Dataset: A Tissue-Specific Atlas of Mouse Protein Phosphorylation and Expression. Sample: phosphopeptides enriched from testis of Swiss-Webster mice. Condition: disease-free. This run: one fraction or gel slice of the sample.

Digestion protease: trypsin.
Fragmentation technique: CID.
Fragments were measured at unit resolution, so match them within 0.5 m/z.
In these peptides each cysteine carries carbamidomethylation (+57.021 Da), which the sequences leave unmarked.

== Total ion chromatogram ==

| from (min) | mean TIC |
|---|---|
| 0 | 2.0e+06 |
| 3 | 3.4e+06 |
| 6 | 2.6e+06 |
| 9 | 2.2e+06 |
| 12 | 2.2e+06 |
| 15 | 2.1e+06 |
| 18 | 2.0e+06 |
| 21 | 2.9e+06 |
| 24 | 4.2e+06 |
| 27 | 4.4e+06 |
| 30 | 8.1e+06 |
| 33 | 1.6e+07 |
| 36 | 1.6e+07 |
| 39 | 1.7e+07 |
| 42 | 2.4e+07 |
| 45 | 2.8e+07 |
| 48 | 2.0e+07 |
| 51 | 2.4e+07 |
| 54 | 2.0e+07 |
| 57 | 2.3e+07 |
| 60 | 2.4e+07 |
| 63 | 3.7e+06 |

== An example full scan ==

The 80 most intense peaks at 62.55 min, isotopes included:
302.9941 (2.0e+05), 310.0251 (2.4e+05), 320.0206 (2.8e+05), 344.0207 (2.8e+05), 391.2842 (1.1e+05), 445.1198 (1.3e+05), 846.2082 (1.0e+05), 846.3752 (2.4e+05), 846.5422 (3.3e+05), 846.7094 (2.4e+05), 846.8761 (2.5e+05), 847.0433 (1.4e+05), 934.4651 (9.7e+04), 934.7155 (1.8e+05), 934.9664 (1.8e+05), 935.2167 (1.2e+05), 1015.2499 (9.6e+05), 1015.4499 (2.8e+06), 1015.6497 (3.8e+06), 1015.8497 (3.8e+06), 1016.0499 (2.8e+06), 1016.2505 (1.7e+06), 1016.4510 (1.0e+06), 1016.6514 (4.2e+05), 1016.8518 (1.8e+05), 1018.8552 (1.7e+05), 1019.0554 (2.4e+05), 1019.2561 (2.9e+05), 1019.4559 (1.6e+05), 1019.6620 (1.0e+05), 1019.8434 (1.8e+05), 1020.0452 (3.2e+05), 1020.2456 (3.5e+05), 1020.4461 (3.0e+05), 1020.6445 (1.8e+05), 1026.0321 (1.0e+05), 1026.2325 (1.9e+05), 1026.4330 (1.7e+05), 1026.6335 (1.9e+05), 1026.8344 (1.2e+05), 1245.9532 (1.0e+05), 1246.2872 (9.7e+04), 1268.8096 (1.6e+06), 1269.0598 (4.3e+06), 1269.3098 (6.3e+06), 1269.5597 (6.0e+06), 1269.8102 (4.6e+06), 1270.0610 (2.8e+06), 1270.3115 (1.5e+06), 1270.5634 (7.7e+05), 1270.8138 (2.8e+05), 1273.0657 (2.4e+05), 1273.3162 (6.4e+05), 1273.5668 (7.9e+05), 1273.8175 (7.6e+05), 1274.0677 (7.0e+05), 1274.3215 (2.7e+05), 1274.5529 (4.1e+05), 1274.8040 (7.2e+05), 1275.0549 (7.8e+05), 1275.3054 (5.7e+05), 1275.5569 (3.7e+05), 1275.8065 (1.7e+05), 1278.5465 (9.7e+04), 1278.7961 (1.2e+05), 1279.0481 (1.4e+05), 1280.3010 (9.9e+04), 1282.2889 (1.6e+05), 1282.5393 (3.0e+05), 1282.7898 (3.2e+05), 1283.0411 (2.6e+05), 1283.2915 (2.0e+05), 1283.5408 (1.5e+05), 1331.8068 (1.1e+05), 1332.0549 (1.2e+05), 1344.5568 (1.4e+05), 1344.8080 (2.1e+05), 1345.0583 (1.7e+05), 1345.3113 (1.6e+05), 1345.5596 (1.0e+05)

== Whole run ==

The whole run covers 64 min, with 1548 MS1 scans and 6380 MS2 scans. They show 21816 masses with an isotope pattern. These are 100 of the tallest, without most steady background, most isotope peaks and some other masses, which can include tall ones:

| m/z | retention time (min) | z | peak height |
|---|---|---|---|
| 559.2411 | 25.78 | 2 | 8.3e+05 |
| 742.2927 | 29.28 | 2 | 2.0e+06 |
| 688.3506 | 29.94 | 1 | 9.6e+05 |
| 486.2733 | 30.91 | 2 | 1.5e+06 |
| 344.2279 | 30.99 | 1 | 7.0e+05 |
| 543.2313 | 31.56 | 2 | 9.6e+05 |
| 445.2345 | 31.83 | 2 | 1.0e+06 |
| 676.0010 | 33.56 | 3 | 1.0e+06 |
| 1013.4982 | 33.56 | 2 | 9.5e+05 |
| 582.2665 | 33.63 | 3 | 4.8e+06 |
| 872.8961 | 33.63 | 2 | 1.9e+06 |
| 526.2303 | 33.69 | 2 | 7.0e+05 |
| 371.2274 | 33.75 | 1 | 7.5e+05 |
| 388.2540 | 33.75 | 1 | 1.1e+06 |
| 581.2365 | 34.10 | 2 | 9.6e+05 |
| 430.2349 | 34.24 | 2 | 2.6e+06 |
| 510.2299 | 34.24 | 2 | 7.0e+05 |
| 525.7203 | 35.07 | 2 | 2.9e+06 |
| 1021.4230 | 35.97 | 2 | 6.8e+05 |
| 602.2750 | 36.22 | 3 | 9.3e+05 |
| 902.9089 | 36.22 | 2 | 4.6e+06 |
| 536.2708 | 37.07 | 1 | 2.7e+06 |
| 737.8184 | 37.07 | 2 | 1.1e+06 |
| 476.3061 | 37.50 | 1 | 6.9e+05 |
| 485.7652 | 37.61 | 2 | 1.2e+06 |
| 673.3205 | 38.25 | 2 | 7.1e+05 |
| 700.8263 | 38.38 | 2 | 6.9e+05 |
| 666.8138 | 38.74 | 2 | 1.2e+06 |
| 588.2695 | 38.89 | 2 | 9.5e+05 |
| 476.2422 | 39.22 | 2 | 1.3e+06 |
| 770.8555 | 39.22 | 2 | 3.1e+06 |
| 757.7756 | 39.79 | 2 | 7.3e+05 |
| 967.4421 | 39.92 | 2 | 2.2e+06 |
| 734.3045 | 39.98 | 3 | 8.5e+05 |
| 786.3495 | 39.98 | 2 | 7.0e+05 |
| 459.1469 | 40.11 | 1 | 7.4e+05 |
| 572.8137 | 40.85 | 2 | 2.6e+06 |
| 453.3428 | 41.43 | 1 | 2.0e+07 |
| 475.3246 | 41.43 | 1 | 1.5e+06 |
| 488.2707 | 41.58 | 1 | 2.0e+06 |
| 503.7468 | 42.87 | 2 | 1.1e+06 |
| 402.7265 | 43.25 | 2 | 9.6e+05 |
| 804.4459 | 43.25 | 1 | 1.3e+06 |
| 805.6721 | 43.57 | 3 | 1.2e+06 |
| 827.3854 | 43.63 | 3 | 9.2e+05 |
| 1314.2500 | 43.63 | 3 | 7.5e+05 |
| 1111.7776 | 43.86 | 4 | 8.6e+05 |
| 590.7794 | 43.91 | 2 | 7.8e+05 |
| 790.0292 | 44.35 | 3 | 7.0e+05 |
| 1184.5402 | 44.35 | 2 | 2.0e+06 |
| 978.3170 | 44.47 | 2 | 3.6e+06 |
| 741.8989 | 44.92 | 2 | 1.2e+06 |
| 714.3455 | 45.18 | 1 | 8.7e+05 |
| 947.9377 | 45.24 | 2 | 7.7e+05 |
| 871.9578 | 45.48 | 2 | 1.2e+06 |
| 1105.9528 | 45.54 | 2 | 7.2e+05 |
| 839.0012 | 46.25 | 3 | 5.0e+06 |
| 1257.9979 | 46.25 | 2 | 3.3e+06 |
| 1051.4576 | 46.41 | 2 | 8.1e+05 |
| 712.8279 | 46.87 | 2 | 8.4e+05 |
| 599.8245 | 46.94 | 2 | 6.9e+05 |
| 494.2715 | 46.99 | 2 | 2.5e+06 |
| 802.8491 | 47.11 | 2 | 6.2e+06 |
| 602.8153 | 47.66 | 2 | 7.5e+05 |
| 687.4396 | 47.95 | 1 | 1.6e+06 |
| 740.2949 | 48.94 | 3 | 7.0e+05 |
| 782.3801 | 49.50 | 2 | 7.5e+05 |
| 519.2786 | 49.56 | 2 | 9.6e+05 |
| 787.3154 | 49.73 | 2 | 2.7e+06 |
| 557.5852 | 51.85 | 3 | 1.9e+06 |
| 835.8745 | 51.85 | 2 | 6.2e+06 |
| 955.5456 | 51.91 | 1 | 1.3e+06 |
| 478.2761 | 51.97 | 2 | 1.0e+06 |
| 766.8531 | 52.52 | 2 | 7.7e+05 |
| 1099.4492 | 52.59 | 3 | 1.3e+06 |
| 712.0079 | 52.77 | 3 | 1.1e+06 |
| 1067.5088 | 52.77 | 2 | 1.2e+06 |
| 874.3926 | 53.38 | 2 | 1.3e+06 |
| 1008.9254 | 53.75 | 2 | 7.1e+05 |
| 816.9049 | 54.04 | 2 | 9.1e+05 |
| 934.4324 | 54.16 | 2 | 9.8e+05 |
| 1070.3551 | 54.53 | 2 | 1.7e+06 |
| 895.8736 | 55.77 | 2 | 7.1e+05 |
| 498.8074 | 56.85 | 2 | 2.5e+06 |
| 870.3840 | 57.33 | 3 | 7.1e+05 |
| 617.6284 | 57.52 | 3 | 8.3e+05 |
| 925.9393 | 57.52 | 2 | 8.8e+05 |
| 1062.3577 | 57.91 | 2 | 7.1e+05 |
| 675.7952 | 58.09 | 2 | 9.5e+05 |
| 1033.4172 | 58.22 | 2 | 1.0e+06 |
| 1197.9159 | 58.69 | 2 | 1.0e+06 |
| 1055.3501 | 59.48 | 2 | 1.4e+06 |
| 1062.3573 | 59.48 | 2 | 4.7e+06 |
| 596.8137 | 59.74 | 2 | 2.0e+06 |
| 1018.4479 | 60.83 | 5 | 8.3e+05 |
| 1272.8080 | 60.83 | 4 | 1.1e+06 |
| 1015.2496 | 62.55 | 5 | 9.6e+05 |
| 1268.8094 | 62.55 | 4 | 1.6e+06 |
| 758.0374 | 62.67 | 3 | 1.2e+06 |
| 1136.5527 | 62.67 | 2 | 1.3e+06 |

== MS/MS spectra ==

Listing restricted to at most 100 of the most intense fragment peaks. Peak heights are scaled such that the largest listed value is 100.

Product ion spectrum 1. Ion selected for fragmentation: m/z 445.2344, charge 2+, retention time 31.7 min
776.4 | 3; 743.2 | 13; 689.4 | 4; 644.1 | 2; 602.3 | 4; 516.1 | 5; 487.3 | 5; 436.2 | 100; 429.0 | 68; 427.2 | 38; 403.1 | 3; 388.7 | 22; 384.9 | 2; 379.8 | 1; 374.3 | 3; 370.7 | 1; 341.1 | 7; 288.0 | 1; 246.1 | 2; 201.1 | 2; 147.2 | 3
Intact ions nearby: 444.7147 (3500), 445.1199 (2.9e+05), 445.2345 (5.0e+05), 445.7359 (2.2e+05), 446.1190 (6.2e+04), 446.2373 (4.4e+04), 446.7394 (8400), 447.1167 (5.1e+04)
Ions assigned: y1 147.2, y2 246.1, y3 374.3, y4 487.3, y5 602.3, y6 689.4, y7 776.4, y7++ 388.7, b2 201.1, b3 288.0, b4 403.1, b5 516.1, b7 743.2, b4-H2O 384.9, p-H2O++ 436.2
What it could be: {"(ac)-ASSDIQVK": "99%"}
From: Stathmin (Stmn1, P54227)

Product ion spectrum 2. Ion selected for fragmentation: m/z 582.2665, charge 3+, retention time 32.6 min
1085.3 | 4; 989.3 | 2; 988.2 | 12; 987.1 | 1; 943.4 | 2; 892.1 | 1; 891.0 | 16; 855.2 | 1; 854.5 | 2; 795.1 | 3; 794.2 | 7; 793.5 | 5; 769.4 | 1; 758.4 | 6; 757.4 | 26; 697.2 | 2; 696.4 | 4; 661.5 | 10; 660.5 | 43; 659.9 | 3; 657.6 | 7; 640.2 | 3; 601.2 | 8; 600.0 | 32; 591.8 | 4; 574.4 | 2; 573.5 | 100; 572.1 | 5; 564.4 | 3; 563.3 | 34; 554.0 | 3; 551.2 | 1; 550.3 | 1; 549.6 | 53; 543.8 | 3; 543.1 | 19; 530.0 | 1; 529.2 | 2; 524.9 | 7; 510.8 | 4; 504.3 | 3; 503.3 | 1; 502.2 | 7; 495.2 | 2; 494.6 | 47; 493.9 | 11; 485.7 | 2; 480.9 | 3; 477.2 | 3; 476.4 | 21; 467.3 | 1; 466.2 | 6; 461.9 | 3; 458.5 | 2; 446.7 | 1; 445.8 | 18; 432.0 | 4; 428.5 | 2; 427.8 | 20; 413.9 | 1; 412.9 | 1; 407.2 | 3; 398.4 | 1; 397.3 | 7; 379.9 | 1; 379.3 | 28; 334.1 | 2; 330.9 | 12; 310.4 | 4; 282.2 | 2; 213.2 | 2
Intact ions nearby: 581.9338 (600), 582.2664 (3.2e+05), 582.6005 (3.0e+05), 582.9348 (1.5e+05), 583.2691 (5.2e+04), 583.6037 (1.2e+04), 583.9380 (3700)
Ions assigned: y4 466.2, y5 563.3, y5++ 282.2, y6 660.5, y6++ 330.9, y7 757.4, y7++ 379.3, y8++ 427.8, y9++ 476.4, y10++ 524.9, y11++ 573.5, y13++ 657.6, b3 432.0, b4 529.2, b5 600.0, b7 794.2, b8 891.0, b9 988.2, b9++ 494.6, b10 1085.3, b5-H3PO4 502.2, b8-H3PO4++ 397.3, b9-H3PO4++ 445.8, a5 572.1, b10++ or b11-H3PO4++ 543.1, p-H3PO4+++ 549.6, y4 13C 467.3, b5-H3PO4 13C 503.3, y5 13C 564.4, y6 13C 661.5, y7 13C 758.4, b7 13C 795.1, b8 13C 892.1, b9 13C 989.3
What it could be: {"S(ph)PS(ph)PAPPPPPPPPPPR": "99%"}
From: Serine/arginine repetitive matrix protein 1 (Srrm1, Q52KI8)

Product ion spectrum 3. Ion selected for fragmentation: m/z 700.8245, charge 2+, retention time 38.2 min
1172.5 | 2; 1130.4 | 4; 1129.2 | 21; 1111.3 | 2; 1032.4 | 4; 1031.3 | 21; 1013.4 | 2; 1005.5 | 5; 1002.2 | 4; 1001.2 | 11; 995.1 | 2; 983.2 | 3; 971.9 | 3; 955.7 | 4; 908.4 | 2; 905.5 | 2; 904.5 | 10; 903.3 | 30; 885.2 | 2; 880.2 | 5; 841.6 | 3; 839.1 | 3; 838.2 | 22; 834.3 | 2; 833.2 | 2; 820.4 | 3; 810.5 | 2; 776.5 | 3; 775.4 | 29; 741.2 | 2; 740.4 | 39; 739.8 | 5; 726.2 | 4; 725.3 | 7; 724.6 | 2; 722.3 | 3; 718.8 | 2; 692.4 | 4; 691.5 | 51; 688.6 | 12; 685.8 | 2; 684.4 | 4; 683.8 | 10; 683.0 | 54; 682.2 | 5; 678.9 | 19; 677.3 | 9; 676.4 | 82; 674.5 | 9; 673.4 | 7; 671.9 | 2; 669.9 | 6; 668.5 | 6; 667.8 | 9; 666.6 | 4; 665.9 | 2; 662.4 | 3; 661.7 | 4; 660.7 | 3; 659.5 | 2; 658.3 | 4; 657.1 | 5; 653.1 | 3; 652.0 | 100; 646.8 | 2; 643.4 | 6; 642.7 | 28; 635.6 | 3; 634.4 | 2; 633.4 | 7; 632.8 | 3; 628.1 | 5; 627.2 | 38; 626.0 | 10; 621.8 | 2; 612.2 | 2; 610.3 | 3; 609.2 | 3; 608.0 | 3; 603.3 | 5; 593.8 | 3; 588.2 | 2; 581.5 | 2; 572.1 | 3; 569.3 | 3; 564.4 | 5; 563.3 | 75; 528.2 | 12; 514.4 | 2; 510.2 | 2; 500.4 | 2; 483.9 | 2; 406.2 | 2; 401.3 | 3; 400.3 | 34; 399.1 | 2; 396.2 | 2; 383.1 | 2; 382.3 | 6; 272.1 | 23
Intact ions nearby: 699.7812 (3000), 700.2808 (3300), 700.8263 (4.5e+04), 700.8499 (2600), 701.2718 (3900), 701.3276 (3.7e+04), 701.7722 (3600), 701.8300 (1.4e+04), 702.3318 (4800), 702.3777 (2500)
Ions assigned: y2 272.1, y3 400.3, y4 563.3, y5 676.4, y6 775.4, y7 904.5, y8 1005.5, y9 1172.5, b3 396.2, b5 626.0, b6 725.3, b7 838.2, b8 1001.2, b9 1129.2, b4-H3PO4 399.1, b5-H3PO4 528.2, b6-H3PO4 627.2, b7-H3PO4 740.4, b7-H2O 820.4, b8-H3PO4 903.3, b9-H3PO4 1031.3, p-H3PO4++ 652.0, p-H2O++ 691.5, y3 13C 401.3, y4 13C 564.4, b6-H3PO4 13C 628.1, y5 13C 677.3, b6 13C 726.2, b7-H3PO4 13C 741.2, y6 13C 776.5, b7 13C 839.1, y7 13C 905.5, b8 13C 1002.2, b9-H3PO4 13C 1032.4, b9 13C 1130.4
What it could be: {"IDS(ph)TEVIYQPR": "98%"}
From: Serine/threonine-protein kinase STK11 (Stk11, Q9WTK7)

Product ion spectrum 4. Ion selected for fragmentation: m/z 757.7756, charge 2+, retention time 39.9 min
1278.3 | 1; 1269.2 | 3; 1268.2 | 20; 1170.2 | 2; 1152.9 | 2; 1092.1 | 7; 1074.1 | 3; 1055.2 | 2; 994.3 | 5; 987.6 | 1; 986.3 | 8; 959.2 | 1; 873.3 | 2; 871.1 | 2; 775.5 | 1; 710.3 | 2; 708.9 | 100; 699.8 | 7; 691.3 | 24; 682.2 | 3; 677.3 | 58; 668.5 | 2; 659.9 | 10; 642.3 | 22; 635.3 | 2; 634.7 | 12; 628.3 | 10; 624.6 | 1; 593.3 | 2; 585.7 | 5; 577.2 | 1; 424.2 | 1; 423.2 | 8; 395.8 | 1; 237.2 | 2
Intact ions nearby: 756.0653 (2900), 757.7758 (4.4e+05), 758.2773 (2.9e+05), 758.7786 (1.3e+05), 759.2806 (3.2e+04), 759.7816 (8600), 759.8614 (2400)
Ions assigned: y5 642.3, y9 1092.1, b2 237.2, b4 423.2, b8 873.3, b9 986.3, b11 1268.2, b11++ 634.7, b12++ 691.3, y9-H3PO4 994.3, y9-H2O 1074.1, b8-H3PO4 775.5, b10-H3PO4 1055.2, b11-H3PO4++ 585.7, p-H3PO4++ 708.9, b4 13C 424.2, b11 13C 1269.2
What it could be: {"VHGEPAS(ph)DLS(ph)DID": "99%"}
From: Isoform 2 of Bromodomain-containing protein 1 (Brd1, G5E8P1-2) (or a close relative)

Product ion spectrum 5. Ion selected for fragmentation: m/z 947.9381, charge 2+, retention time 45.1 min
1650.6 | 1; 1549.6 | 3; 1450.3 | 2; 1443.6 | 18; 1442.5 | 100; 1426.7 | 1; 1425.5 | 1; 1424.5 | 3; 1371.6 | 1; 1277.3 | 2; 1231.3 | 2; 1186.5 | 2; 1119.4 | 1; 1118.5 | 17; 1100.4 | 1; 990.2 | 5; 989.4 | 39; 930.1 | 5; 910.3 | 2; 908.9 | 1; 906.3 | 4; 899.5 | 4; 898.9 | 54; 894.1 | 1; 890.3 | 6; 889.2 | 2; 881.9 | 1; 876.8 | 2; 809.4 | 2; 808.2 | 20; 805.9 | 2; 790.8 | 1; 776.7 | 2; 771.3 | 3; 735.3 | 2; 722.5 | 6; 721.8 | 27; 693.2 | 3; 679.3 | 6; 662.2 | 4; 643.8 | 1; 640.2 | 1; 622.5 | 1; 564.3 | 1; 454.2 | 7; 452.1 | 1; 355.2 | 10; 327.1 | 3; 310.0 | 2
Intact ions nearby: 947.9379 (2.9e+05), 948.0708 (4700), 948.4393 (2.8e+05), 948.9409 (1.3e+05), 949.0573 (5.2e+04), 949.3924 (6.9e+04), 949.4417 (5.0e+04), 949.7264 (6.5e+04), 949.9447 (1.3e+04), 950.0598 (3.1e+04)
Ions assigned: y9 989.4, y10 1118.5, y13 1442.5, y13++ 721.8, y14++ 771.3, b8 906.3, b4-H3PO4 355.2, b5-H3PO4 452.1, b7-H3PO4 679.3, b8-H3PO4 808.2, b15-H3PO4 1549.6, b16-H3PO4 1650.6, p-H3PO4++ 898.9, b8-H3PO4 13C 809.4, y9 13C 990.2, y10 13C 1119.4, y13 13C 1443.6
What it could be: {"ADS(ph)VPNLEPSEESLVTK": "99%"}
From: Endoplasmic reticulum junction formation protein lunapark (Lnpk, Q7TQ95)

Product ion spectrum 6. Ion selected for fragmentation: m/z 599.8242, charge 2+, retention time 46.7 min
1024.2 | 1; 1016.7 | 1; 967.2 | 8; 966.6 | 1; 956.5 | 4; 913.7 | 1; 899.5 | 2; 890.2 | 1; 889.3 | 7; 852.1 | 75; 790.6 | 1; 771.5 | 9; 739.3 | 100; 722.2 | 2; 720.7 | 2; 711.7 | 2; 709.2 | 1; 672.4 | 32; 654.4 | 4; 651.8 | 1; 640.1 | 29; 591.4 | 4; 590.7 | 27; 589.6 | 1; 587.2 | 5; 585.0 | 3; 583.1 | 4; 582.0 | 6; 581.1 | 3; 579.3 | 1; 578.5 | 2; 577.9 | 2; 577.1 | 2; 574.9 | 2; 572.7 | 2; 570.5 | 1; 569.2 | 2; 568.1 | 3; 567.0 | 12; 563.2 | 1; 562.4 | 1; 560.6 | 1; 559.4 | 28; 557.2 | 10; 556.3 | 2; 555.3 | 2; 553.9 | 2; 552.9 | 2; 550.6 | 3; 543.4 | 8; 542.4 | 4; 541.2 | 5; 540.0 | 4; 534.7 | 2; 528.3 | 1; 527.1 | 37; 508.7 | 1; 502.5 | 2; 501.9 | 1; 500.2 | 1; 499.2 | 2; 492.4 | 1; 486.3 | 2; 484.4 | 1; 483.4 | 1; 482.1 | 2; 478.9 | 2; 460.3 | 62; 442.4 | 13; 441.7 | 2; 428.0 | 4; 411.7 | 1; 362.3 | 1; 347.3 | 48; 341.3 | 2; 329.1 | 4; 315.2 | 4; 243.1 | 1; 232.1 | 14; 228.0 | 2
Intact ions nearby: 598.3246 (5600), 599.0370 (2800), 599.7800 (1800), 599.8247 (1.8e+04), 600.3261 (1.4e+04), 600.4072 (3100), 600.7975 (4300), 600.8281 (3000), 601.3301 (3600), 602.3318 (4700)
Ions assigned: y2 232.1, y3 347.3, y4 460.3, y5 559.4, y6 672.4, y7 771.5, y8 899.5, y9 956.5, y10++ 543.4, b4 428.0, b5 527.1, b6 640.1, b7 739.3, b8 852.1, y3-H2O 329.1, y5-H2O 541.2, y6-H2O 654.4, a5 499.2, p-H2O++ 590.7, b5 13C 528.3
What it could be: {"(ac)-AEGQVLVLDGR": "99%"}
From: Large ribosomal subunit protein uL13 (Rpl13a, P19253)

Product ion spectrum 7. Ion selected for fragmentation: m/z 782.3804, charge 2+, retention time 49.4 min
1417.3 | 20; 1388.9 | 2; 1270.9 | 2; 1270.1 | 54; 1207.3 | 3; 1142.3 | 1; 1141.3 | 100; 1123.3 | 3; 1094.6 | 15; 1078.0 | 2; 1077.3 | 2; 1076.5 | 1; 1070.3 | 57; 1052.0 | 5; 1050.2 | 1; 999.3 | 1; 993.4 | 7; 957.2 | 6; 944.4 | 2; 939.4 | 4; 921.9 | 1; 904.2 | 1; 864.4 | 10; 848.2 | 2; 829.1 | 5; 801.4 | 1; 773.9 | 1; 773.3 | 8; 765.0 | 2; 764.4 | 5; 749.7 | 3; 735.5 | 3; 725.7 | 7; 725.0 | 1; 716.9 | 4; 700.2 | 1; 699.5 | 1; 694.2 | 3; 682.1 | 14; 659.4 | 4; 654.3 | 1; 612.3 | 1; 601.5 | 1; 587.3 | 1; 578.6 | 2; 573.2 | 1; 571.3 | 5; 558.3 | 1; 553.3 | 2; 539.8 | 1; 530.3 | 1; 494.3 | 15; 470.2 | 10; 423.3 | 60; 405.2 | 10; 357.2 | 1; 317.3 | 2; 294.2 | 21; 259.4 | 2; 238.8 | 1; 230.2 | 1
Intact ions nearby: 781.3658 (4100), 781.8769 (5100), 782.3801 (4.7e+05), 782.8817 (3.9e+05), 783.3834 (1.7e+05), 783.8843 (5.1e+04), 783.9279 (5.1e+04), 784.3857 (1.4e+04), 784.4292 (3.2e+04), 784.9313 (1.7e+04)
Ions assigned: y2 294.2, y3 423.3, y4 494.3, y6 735.5, y7 864.4, y8 993.4, y9 1094.6, y10 1207.3, y12++ 725.7, b4 470.2, b5 571.3, b7 829.1, b8 957.2, b9 1070.3, b10 1141.3, b12 1417.3, y3-H2O 405.2, y11-H2O++ 659.4, y12-H2O++ 716.9, b6-H2O 682.1, b8-H2O 939.4, b10-H2O 1123.3, p-H2O++ 773.3, b10 13C 1142.3
What it could be: {"(ac)-ADQLTEEQIAEFK": "99%"}
From: Calmodulin-1 (Calm1, P0DP26) (or a close relative)

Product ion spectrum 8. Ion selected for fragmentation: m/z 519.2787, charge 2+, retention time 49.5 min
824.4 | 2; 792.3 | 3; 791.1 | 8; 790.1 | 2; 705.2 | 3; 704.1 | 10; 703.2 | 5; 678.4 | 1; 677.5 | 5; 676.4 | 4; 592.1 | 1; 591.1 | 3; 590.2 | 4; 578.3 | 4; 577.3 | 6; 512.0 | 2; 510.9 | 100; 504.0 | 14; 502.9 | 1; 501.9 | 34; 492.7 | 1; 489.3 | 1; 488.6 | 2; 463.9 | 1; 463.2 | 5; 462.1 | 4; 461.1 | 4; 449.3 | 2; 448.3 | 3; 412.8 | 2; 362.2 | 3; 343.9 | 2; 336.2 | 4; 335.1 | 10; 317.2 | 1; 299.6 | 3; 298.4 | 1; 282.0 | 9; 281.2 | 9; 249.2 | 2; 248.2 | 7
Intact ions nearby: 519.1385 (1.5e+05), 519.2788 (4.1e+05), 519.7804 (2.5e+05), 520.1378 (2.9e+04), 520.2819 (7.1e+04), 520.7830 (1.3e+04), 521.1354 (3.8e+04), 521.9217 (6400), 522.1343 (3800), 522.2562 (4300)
Ions assigned: y2 248.2, y3 335.1, y4 448.3, y5 577.3, y6 676.4, b3 362.2, b4 461.1, b5 590.2, b6 703.2
What it could be: {"(ac)-ATFVELSTK": "99%"}
From: Aldose reductase-related protein 2 (Akr1b8, P45377) (or a close relative)

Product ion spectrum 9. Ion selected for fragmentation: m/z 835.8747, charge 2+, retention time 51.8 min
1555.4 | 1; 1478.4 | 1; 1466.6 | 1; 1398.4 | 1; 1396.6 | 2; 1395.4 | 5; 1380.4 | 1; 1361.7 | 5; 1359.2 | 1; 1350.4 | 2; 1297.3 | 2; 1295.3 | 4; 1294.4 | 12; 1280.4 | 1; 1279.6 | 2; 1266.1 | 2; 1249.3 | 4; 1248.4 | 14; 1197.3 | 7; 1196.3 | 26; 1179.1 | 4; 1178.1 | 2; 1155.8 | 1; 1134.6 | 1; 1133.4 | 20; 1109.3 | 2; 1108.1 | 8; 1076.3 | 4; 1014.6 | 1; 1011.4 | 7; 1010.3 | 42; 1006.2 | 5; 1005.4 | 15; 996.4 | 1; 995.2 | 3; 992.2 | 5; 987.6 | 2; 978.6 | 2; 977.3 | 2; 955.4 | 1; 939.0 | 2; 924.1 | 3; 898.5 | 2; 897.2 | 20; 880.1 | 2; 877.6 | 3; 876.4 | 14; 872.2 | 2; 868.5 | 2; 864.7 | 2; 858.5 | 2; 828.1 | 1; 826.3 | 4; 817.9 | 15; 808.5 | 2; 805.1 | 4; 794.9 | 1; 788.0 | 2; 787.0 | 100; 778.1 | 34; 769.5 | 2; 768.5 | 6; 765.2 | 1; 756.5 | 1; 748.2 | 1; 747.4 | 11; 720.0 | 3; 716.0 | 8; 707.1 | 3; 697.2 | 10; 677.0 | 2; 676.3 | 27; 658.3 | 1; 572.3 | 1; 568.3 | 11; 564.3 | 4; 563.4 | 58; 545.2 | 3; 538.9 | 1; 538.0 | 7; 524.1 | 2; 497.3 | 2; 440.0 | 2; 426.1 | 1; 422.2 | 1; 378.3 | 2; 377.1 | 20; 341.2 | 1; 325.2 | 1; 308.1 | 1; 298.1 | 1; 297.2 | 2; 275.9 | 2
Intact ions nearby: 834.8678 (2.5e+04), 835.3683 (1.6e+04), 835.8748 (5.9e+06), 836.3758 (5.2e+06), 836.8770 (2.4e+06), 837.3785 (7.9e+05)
Ions assigned: y3 377.1, y4 563.4, y5 676.3, y6 747.4, y7 876.4, y8 1005.4, y9 1076.3, y10 1133.4, y11 1248.4, y12 1361.7, b5 538.0, b9 924.1, b10 995.2, b11 1108.1, b12 1294.4, b13 1395.4, y4-H2O 545.2, y13-H3PO4++ 716.0, b4-H3PO4 325.2, b7-H3PO4 568.3, b8-H3PO4 697.2, b9-H3PO4 826.3, b10-H3PO4 897.2, b10-H2O 977.3, b11-H3PO4 1010.3, b12-H3PO4 1196.3, p-H3PO4++ 787.0, y3 13C 378.3, b5 13C 538.9, y4 13C 564.3, y6 13C 748.2, y7 13C 877.6, b10 13C 996.4, y8 13C 1006.2, b11-H3PO4 13C 1011.4, b11 13C 1109.3, y10 13C 1134.6, b12-H3PO4 13C 1197.3, y11 13C 1249.3, b12 13C 1295.3
What it could be: {"AAS(ph)LDGAEEALWTTR": "99%"}
From: Long-chain-fatty-acid--CoA ligase ACSBG1 (Acsbg1, Q99PU5)

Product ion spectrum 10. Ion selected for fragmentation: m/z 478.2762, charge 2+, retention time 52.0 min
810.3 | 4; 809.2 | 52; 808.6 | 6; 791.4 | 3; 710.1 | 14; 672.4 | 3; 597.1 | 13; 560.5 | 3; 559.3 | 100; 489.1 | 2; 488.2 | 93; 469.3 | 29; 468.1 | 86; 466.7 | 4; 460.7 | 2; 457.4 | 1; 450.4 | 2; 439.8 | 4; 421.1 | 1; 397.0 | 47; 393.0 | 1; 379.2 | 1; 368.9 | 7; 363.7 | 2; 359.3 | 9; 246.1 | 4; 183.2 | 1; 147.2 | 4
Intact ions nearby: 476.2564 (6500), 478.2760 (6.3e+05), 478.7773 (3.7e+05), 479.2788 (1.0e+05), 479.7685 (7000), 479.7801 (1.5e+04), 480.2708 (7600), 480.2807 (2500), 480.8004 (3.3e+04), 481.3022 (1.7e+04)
Ions assigned: y1 147.2, y2 246.1, y3 359.3, y4 488.2, y5 559.3, y6 672.4, b4 397.0, b5 468.1, b6 597.1, b7 710.1, b8 809.2, b4-H2O 379.2, b8-H2O 791.4, y4 13C 489.1, y5 13C 560.5, b8 13C 810.3
What it could be: {"(pyro)-QTALAELVK": "99%"}
From: Albumin (Alb, P07724)

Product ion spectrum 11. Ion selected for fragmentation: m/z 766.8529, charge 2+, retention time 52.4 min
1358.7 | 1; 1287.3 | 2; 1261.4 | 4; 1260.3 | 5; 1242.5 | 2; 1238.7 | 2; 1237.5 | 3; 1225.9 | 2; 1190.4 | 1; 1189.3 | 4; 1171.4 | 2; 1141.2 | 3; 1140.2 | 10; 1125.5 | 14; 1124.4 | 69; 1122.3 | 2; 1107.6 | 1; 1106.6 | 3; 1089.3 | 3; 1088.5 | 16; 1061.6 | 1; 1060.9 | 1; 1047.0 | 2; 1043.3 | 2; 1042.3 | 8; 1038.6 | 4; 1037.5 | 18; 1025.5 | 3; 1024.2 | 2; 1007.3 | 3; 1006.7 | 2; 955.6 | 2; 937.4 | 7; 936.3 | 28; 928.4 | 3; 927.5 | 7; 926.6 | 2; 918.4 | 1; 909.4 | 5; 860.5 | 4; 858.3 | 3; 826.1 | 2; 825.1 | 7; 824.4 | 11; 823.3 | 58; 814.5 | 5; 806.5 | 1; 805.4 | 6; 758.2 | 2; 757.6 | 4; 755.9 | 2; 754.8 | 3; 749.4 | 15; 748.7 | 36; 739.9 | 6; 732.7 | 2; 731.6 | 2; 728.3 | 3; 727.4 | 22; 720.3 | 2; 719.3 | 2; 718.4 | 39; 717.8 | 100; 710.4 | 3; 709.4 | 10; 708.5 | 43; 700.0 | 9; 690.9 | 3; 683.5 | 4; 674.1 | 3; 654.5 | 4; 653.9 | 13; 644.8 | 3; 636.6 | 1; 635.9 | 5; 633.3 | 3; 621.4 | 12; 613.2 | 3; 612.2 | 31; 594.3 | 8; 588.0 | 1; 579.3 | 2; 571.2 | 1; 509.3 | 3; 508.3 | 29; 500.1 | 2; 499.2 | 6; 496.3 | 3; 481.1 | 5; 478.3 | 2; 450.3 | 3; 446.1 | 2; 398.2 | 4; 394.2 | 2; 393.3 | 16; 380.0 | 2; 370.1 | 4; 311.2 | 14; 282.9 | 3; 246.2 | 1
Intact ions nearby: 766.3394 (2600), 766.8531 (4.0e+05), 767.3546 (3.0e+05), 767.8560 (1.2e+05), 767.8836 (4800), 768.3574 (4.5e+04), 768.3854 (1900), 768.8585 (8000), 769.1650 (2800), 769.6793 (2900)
Ions assigned: y3 393.3, y4 508.3, y5 621.4, y6 708.5, y7 823.3, y8 936.3, y9 1037.5, y10 1124.4, y11 1237.5, b5 496.3, b10 1025.5, b11 1140.2, y7-H2O 805.4, y10-H2O 1106.6, y12-H3PO4++ 653.9, b4-H3PO4 311.2, b5-H3PO4 398.2, b6-H3PO4 499.2, b7-H3PO4 612.2, b8-H3PO4 727.4, b9-H3PO4 814.5, b10-H3PO4 927.5, b10-H2O 1007.3, b11-H3PO4 1042.3, p-H3PO4++ 717.8, y3 13C 394.2, b6-H3PO4 13C 500.1, y4 13C 509.3, b7-H3PO4 13C 613.2, y6 13C 709.4, b8-H3PO4 13C 728.3, y7-H2O 13C 806.5, y7 13C 824.4, b10-H3PO4 13C 928.4, y8 13C 937.4, y9 13C 1038.6, b11-H3PO4 13C 1043.3, y10 13C 1125.5, b11 13C 1141.2, y11 13C 1238.7
What it could be: {"AGS(ph)ISTLDSLDFAR": "99%"}
From: RAB11-binding protein RELCH (Relch, Q148V7)

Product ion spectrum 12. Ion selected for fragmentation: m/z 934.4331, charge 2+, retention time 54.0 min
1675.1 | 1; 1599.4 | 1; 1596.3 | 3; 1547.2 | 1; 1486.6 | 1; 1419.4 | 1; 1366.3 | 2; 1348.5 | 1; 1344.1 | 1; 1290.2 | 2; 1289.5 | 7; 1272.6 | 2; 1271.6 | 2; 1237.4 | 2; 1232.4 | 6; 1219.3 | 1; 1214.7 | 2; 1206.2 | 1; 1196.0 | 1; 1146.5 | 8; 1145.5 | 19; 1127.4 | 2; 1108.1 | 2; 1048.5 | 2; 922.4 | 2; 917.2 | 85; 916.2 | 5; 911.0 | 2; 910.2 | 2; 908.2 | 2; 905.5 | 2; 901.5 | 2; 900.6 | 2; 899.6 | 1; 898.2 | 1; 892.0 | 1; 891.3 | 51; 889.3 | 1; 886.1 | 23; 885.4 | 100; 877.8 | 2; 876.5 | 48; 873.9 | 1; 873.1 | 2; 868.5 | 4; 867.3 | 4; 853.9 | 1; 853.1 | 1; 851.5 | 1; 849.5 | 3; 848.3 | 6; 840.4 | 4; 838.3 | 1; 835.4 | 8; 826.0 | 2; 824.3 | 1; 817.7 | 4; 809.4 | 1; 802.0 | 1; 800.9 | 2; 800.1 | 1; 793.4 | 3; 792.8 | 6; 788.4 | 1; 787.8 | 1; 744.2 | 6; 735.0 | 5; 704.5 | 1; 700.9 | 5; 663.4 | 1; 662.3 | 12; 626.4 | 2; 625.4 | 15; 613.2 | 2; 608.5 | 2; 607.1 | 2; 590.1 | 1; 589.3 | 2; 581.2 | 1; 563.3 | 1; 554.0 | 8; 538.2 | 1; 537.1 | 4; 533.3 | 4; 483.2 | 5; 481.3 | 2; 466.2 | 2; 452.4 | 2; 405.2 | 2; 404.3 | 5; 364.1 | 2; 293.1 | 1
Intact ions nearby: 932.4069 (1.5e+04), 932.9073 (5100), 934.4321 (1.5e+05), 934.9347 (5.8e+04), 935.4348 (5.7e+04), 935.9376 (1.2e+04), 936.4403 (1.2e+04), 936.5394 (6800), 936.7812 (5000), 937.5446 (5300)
Ions assigned: y3 404.3, y4 533.3, y5 662.3, y6 848.3, y8 1048.5, y9 1145.5, y11 1289.5, y13++ 792.8, y11-NH3 1272.6, y13-H3PO4 1486.6, y14-H2O++ 840.4, b5-H3PO4 481.3, b7-H3PO4 625.4, b9-H3PO4 835.4, b10-H3PO4 922.4, p-H3PO4++ 885.4, b7-H3PO4 13C 626.4, y5 13C 663.4, y9 13C 1146.5
What it could be: {"GLLS(ph)QGSPLSWEETQR": "90%", "GLLSQGS(ph)PLSWEETQR": "5%"}
From: Glutamate--cysteine ligase catalytic subunit (Gclc, P97494)

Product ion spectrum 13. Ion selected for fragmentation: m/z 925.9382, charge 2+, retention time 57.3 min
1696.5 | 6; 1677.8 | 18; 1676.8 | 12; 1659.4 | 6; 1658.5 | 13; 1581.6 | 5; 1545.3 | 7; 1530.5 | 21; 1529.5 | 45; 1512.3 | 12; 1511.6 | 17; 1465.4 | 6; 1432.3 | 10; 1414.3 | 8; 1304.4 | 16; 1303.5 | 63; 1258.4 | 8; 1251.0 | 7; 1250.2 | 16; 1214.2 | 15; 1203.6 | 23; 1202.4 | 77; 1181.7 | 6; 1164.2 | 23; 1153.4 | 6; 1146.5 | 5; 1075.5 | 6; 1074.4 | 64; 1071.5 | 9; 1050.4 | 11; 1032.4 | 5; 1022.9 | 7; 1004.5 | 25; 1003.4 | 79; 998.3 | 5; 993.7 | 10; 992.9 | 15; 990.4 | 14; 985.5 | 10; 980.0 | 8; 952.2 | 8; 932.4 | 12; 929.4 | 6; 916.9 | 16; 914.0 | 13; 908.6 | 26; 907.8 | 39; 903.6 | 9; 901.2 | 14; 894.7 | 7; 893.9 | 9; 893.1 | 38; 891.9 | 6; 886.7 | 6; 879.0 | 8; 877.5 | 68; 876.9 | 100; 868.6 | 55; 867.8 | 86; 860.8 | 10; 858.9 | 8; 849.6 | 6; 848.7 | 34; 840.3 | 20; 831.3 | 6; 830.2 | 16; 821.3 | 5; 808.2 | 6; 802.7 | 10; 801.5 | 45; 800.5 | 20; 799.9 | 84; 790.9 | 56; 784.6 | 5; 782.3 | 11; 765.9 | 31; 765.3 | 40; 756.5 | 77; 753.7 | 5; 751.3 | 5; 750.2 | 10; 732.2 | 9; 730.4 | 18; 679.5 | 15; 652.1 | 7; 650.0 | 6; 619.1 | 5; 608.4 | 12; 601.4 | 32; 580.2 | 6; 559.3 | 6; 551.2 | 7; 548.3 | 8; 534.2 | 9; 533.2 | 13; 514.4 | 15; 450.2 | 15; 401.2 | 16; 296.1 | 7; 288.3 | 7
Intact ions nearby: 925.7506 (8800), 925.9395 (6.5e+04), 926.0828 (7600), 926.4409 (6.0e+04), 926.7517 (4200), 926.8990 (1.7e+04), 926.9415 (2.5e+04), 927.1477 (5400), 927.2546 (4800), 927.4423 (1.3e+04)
Ions assigned: y2 288.3, y3 401.2, y4 514.4, y5 601.4, y6 730.4, y7 801.5, y8 932.4, y9 1003.4, y10 1074.4, y12 1202.4, y13 1303.5, y13++ 652.1, y15 1529.5, y15++ 765.3, y16 1696.5, y16++ 848.7, b11 1050.4, b13 1250.2, b17 1676.8, y9-H2O 985.5, y15-H2O 1511.6, y16-H3PO4++ 799.9, b5-H3PO4 450.2, b6-H3PO4 551.2, b9-H3PO4 750.2, b9-H2O 830.2, b10-H3PO4 821.3, b10-H2O 901.2, b11-H3PO4 952.2, b11-H2O 1032.4, b16-H3PO4 1465.4, b17-H2O 1658.5, b15-H2O or y14 1432.3, p-H3PO4++ 876.9, p-H2O++ 916.9, b9-H3PO4 13C 751.3, b9-H2O 13C 831.3, y9 13C 1004.5, y10 13C 1075.5, y12 13C 1203.6, b13 13C 1251.0, y13 13C 1304.4, y15 13C 1530.5, b17-H2O 13C 1659.4
What it could be: {"GPS(ph)PETGAAAMAESIIIR": "99%"}
From: Nuclear protein localization protein 4 homolog (Nploc4, A0A991EQV5)

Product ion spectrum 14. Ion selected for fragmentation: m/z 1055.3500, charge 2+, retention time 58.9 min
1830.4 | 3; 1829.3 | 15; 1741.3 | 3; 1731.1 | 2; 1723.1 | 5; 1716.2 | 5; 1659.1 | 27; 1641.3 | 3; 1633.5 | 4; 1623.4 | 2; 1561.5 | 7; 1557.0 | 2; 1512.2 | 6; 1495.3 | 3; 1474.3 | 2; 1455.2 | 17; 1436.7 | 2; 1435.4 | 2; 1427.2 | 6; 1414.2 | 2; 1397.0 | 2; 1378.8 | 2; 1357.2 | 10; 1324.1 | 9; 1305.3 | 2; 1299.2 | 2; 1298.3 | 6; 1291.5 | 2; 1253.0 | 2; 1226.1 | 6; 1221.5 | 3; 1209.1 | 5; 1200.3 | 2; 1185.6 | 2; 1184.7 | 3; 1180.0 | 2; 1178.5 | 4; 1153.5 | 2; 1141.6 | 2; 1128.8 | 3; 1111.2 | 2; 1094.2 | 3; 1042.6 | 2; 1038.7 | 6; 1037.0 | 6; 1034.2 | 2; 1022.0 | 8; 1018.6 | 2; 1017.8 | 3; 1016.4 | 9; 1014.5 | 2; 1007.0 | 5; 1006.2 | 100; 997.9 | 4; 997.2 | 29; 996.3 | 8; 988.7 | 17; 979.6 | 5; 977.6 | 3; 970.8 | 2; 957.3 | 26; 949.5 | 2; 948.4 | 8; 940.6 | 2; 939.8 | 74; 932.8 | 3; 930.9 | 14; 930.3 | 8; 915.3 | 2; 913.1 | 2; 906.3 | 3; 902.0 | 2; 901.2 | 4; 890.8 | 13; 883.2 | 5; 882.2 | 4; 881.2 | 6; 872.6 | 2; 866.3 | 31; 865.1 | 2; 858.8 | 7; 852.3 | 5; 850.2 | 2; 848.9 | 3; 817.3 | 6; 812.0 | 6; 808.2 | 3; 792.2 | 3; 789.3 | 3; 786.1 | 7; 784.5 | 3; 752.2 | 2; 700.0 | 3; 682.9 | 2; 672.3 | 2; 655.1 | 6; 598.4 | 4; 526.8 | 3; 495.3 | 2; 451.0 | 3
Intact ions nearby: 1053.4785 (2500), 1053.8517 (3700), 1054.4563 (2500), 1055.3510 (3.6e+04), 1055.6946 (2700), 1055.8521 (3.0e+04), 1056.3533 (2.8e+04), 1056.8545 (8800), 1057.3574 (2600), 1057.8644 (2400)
Ions assigned: y4 451.0, y7 786.1, y8 901.2, y9 1016.4, y11 1298.3, b6 812.0, b8 1094.2, b9 1209.1, b10 1324.1, b11 1455.2, b12 1512.2, b13 1659.1, b14 1716.2, b15 1829.3, b16++ 988.7, y8-H2O 883.2, y11-H3PO4 1200.3, b9-H3PO4 1111.2, b10-H3PO4 1226.1, b11-H3PO4 1357.2, b12-H3PO4 1414.2, b13-H2O 1641.3, b15-H3PO4++ 866.3, b16-H3PO4++ 939.8, p-H3PO4++ 1006.2, y8 13C 902.0, y11 13C 1299.2, b15 13C 1830.4
What it could be: {"KEES(ph)EES(ph)DDDMGFGLFD": "99%"}
From: Large ribosomal subunit protein P2 (Rplp2, P99027)

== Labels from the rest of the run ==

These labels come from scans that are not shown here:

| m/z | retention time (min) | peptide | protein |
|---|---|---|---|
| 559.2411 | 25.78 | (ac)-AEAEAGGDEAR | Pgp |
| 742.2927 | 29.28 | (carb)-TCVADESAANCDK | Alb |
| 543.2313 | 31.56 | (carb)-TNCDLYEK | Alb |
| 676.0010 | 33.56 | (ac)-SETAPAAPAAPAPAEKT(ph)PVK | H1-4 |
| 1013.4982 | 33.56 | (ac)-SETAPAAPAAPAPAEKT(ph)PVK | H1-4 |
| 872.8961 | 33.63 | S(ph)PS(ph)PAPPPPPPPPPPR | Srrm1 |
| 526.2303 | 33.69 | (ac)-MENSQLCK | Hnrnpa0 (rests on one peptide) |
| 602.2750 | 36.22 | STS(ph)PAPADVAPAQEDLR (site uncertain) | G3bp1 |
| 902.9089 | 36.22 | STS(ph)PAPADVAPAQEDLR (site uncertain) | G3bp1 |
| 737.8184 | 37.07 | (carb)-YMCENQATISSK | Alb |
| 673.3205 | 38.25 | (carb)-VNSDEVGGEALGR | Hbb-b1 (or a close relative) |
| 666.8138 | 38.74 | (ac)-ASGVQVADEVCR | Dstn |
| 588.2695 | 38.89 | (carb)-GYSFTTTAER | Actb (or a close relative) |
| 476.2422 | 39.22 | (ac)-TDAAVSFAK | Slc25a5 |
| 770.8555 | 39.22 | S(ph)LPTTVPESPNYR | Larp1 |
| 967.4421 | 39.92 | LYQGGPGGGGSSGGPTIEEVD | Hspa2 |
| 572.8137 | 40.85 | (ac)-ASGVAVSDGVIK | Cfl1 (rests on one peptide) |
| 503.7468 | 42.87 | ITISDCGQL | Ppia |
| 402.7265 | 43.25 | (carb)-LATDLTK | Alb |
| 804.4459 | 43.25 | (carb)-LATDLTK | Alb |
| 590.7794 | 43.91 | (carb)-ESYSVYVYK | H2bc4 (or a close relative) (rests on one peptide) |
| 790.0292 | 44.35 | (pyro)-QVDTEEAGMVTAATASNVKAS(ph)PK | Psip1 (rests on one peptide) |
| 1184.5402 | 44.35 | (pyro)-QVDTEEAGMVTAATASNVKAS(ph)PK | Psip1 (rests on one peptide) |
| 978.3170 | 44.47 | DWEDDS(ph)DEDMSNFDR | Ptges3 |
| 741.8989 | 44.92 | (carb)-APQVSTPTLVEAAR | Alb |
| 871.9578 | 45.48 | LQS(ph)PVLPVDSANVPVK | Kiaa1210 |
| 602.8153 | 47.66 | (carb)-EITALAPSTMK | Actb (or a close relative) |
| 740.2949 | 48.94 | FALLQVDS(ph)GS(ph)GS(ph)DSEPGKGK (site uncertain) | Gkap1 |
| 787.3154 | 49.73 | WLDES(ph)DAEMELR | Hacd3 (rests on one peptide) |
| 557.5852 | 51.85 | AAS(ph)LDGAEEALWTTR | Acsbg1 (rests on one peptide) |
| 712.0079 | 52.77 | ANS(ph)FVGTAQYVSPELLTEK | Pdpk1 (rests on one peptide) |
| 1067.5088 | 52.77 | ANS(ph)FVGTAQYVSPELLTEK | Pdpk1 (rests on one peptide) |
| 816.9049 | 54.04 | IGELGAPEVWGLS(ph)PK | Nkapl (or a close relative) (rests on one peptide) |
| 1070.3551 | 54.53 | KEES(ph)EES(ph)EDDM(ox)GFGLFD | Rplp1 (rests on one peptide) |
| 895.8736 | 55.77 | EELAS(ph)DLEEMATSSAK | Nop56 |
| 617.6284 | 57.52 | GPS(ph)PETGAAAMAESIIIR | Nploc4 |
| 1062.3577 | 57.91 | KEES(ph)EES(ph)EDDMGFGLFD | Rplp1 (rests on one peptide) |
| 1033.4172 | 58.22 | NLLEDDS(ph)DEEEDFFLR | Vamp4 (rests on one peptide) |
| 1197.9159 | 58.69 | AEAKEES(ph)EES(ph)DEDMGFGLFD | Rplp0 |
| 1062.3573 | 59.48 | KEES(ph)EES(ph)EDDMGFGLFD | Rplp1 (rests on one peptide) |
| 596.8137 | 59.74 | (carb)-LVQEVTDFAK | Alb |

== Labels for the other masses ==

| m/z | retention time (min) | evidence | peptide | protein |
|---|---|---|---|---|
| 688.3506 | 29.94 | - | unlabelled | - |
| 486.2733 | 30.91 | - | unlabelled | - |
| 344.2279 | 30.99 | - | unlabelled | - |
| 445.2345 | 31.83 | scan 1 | (ac)-ASSDIQVK | Stmn1 |
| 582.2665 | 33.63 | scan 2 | S(ph)PS(ph)PAPPPPPPPPPPR | Srrm1 |
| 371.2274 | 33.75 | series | probably an ethoxylated polymer, one of a series with steps of C2H4O | - |
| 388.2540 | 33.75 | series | probably an ethoxylated polymer, one of a series with steps of C2H4O | - |
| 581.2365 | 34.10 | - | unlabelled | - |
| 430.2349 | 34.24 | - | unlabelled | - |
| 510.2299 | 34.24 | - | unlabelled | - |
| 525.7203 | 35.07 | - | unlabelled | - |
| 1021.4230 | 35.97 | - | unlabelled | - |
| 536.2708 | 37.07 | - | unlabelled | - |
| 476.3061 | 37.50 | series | probably an ethoxylated polymer, one of a series with steps of C2H4O | - |
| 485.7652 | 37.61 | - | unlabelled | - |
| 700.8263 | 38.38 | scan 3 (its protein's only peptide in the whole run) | IDS(ph)TEVIYQPR | Stk11 (rests on one peptide) |
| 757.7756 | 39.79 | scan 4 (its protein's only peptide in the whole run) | VHGEPAS(ph)DLS(ph)DID | Brd1 (or a close relative) (rests on one peptide) |
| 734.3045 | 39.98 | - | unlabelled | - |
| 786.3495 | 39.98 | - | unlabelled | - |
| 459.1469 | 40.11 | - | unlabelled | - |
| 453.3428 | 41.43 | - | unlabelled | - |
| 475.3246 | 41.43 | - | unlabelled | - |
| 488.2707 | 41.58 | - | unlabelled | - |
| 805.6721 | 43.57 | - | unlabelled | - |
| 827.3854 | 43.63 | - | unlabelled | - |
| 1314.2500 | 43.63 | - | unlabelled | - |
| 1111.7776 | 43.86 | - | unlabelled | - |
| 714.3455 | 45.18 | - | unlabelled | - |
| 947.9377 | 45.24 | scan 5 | ADS(ph)VPNLEPSEESLVTK | Lnpk |
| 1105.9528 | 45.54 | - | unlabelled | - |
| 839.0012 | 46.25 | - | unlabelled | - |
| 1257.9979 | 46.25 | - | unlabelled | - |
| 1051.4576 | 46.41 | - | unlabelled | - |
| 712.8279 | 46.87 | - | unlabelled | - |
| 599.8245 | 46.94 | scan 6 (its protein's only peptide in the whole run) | (ac)-AEGQVLVLDGR | Rpl13a (rests on one peptide) |
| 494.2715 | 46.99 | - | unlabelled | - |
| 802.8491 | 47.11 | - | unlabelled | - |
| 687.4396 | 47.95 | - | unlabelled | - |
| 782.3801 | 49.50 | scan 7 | (ac)-ADQLTEEQIAEFK | Calm1 (or a close relative) |
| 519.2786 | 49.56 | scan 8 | (ac)-ATFVELSTK | Akr1b8 (or a close relative) |
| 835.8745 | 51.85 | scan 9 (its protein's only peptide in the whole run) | AAS(ph)LDGAEEALWTTR | Acsbg1 (rests on one peptide) |
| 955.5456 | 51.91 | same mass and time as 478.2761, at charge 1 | (pyro)-QTALAELVK | Alb |
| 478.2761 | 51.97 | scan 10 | (pyro)-QTALAELVK | Alb |
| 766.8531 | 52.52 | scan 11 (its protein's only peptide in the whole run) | AGS(ph)ISTLDSLDFAR | Relch (rests on one peptide) |
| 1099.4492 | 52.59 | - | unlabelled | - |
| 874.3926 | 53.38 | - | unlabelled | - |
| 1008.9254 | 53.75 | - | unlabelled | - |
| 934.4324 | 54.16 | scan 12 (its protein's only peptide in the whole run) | GLLS(ph)QGSPLSWEETQR (site uncertain) | Gclc (rests on one peptide) |
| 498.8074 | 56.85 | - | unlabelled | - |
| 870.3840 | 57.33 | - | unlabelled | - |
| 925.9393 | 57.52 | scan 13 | GPS(ph)PETGAAAMAESIIIR | Nploc4 |
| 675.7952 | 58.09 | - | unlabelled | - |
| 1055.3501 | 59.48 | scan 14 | KEES(ph)EES(ph)DDDMGFGLFD | Rplp2 |
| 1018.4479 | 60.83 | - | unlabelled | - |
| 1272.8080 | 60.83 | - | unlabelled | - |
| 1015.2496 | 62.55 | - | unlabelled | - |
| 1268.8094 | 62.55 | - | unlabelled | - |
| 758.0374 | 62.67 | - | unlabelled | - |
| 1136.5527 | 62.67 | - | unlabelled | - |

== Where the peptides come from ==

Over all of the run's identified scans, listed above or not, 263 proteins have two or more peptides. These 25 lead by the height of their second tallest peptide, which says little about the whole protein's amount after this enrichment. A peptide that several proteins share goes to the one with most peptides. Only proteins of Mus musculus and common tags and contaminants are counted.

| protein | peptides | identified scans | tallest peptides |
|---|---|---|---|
| Albumin (Alb, P07724) | 13 | 21 | 2.0e+06 2.0e+06 1.2e+06 |
| La-related protein 1 (Larp1, Q6ZQ58) | 3 | 7 | 3.1e+06 1.5e+06 3.0e+05 |
| Actin, cytoplasmic 1 (Actb, P60710) | 4 | 7 | 9.5e+05 7.5e+05 3.8e+05 |
| Hemoglobin subunit beta-1 (Hbb-b1, P02088) | 3 | 6 | 7.1e+05 5.9e+05 3.0e+05 |
| Histone H1.3 (H1-3, P43277) | 2 | 3 | 6.2e+05 5.7e+05 |
| Hemoglobin subunit beta-2 (Hbb-b2, P02089) | 5 | 7 | 5.8e+05 5.2e+05 2.7e+05 |
| G kinase-anchoring protein 1 (Gkap1, Q9JMB0) | 2 | 7 | 7.0e+05 4.8e+05 |
| Acrosomal protein KIAA1210 (Kiaa1210, E9Q0C6) | 4 | 7 | 1.2e+06 4.3e+05 6400 |
| Heat shock protein HSP 90-alpha (Hsp90aa1, P07901) | 10 | 10 | 4.7e+05 4.1e+05 4.0e+05 |
| Serine/arginine repetitive matrix protein 1 (Srrm1, Q52KI8) | 7 | 32 | 4.8e+06 4.0e+05 1.2e+05 |
| Heat shock-related 70 kDa protein 2 (Hspa2, P17156) | 10 | 14 | 2.2e+06 4.0e+05 2.8e+05 |
| Aldehyde dehydrogenase 1A1 (Aldh1a1, P24549) | 4 | 6 | 4.5e+05 3.6e+05 2.6e+04 |
| Pericentriolar material 1 protein (Pcm1, Q9R0L6) | 5 | 7 | 8.5e+05 3.4e+05 2.9e+04 |
| Peptidyl-prolyl cis-trans isomerase A (Ppia, P17742) | 6 | 7 | 1.1e+06 2.9e+05 1.8e+05 |
| Testicular spindle-associated protein SHCBP1L (Shcbp1l, Q3TTP0) | 2 | 5 | 3.5e+05 2.9e+05 |
| L-lactate dehydrogenase C chain (Ldhc, P00342) | 6 | 8 | 3.9e+05 2.8e+05 2.3e+05 |
| Histone H1.4 (H1-4, P43274) | 2 | 4 | 9.5e+05 2.8e+05 |
| Glutathione S-transferase Mu 1 (Gstm1, P10649) | 6 | 7 | 4.1e+05 2.7e+05 8.1e+04 |
| Microtubule-associated protein 4 (Map4, P27546) | 5 | 6 | 4.7e+05 2.7e+05 8.0e+04 |
| Elongation factor 1-alpha 1 (Eef1a1, P10126) | 4 | 6 | 5.3e+05 2.5e+05 7.8e+04 |
| Adenylyl cyclase-associated protein 1 (Cap1, P40124) | 6 | 7 | 8.7e+05 2.3e+05 3.3e+04 |
| Stathmin (Stmn1, P54227) | 5 | 6 | 1.0e+06 1.9e+05 1.7e+05 |
| Microtubule-associated protein 1B (Map1b, P14873) | 7 | 15 | 4.1e+05 1.8e+05 8.3e+04 |
| Endoplasmin (Hsp90b1, P08113) | 6 | 6 | 2.7e+05 1.8e+05 1.3e+05 |
| Large ribosomal subunit protein P2 (Rplp2, P99027) | 3 | 10 | 1.4e+06 1.7e+05 6.2e+04 |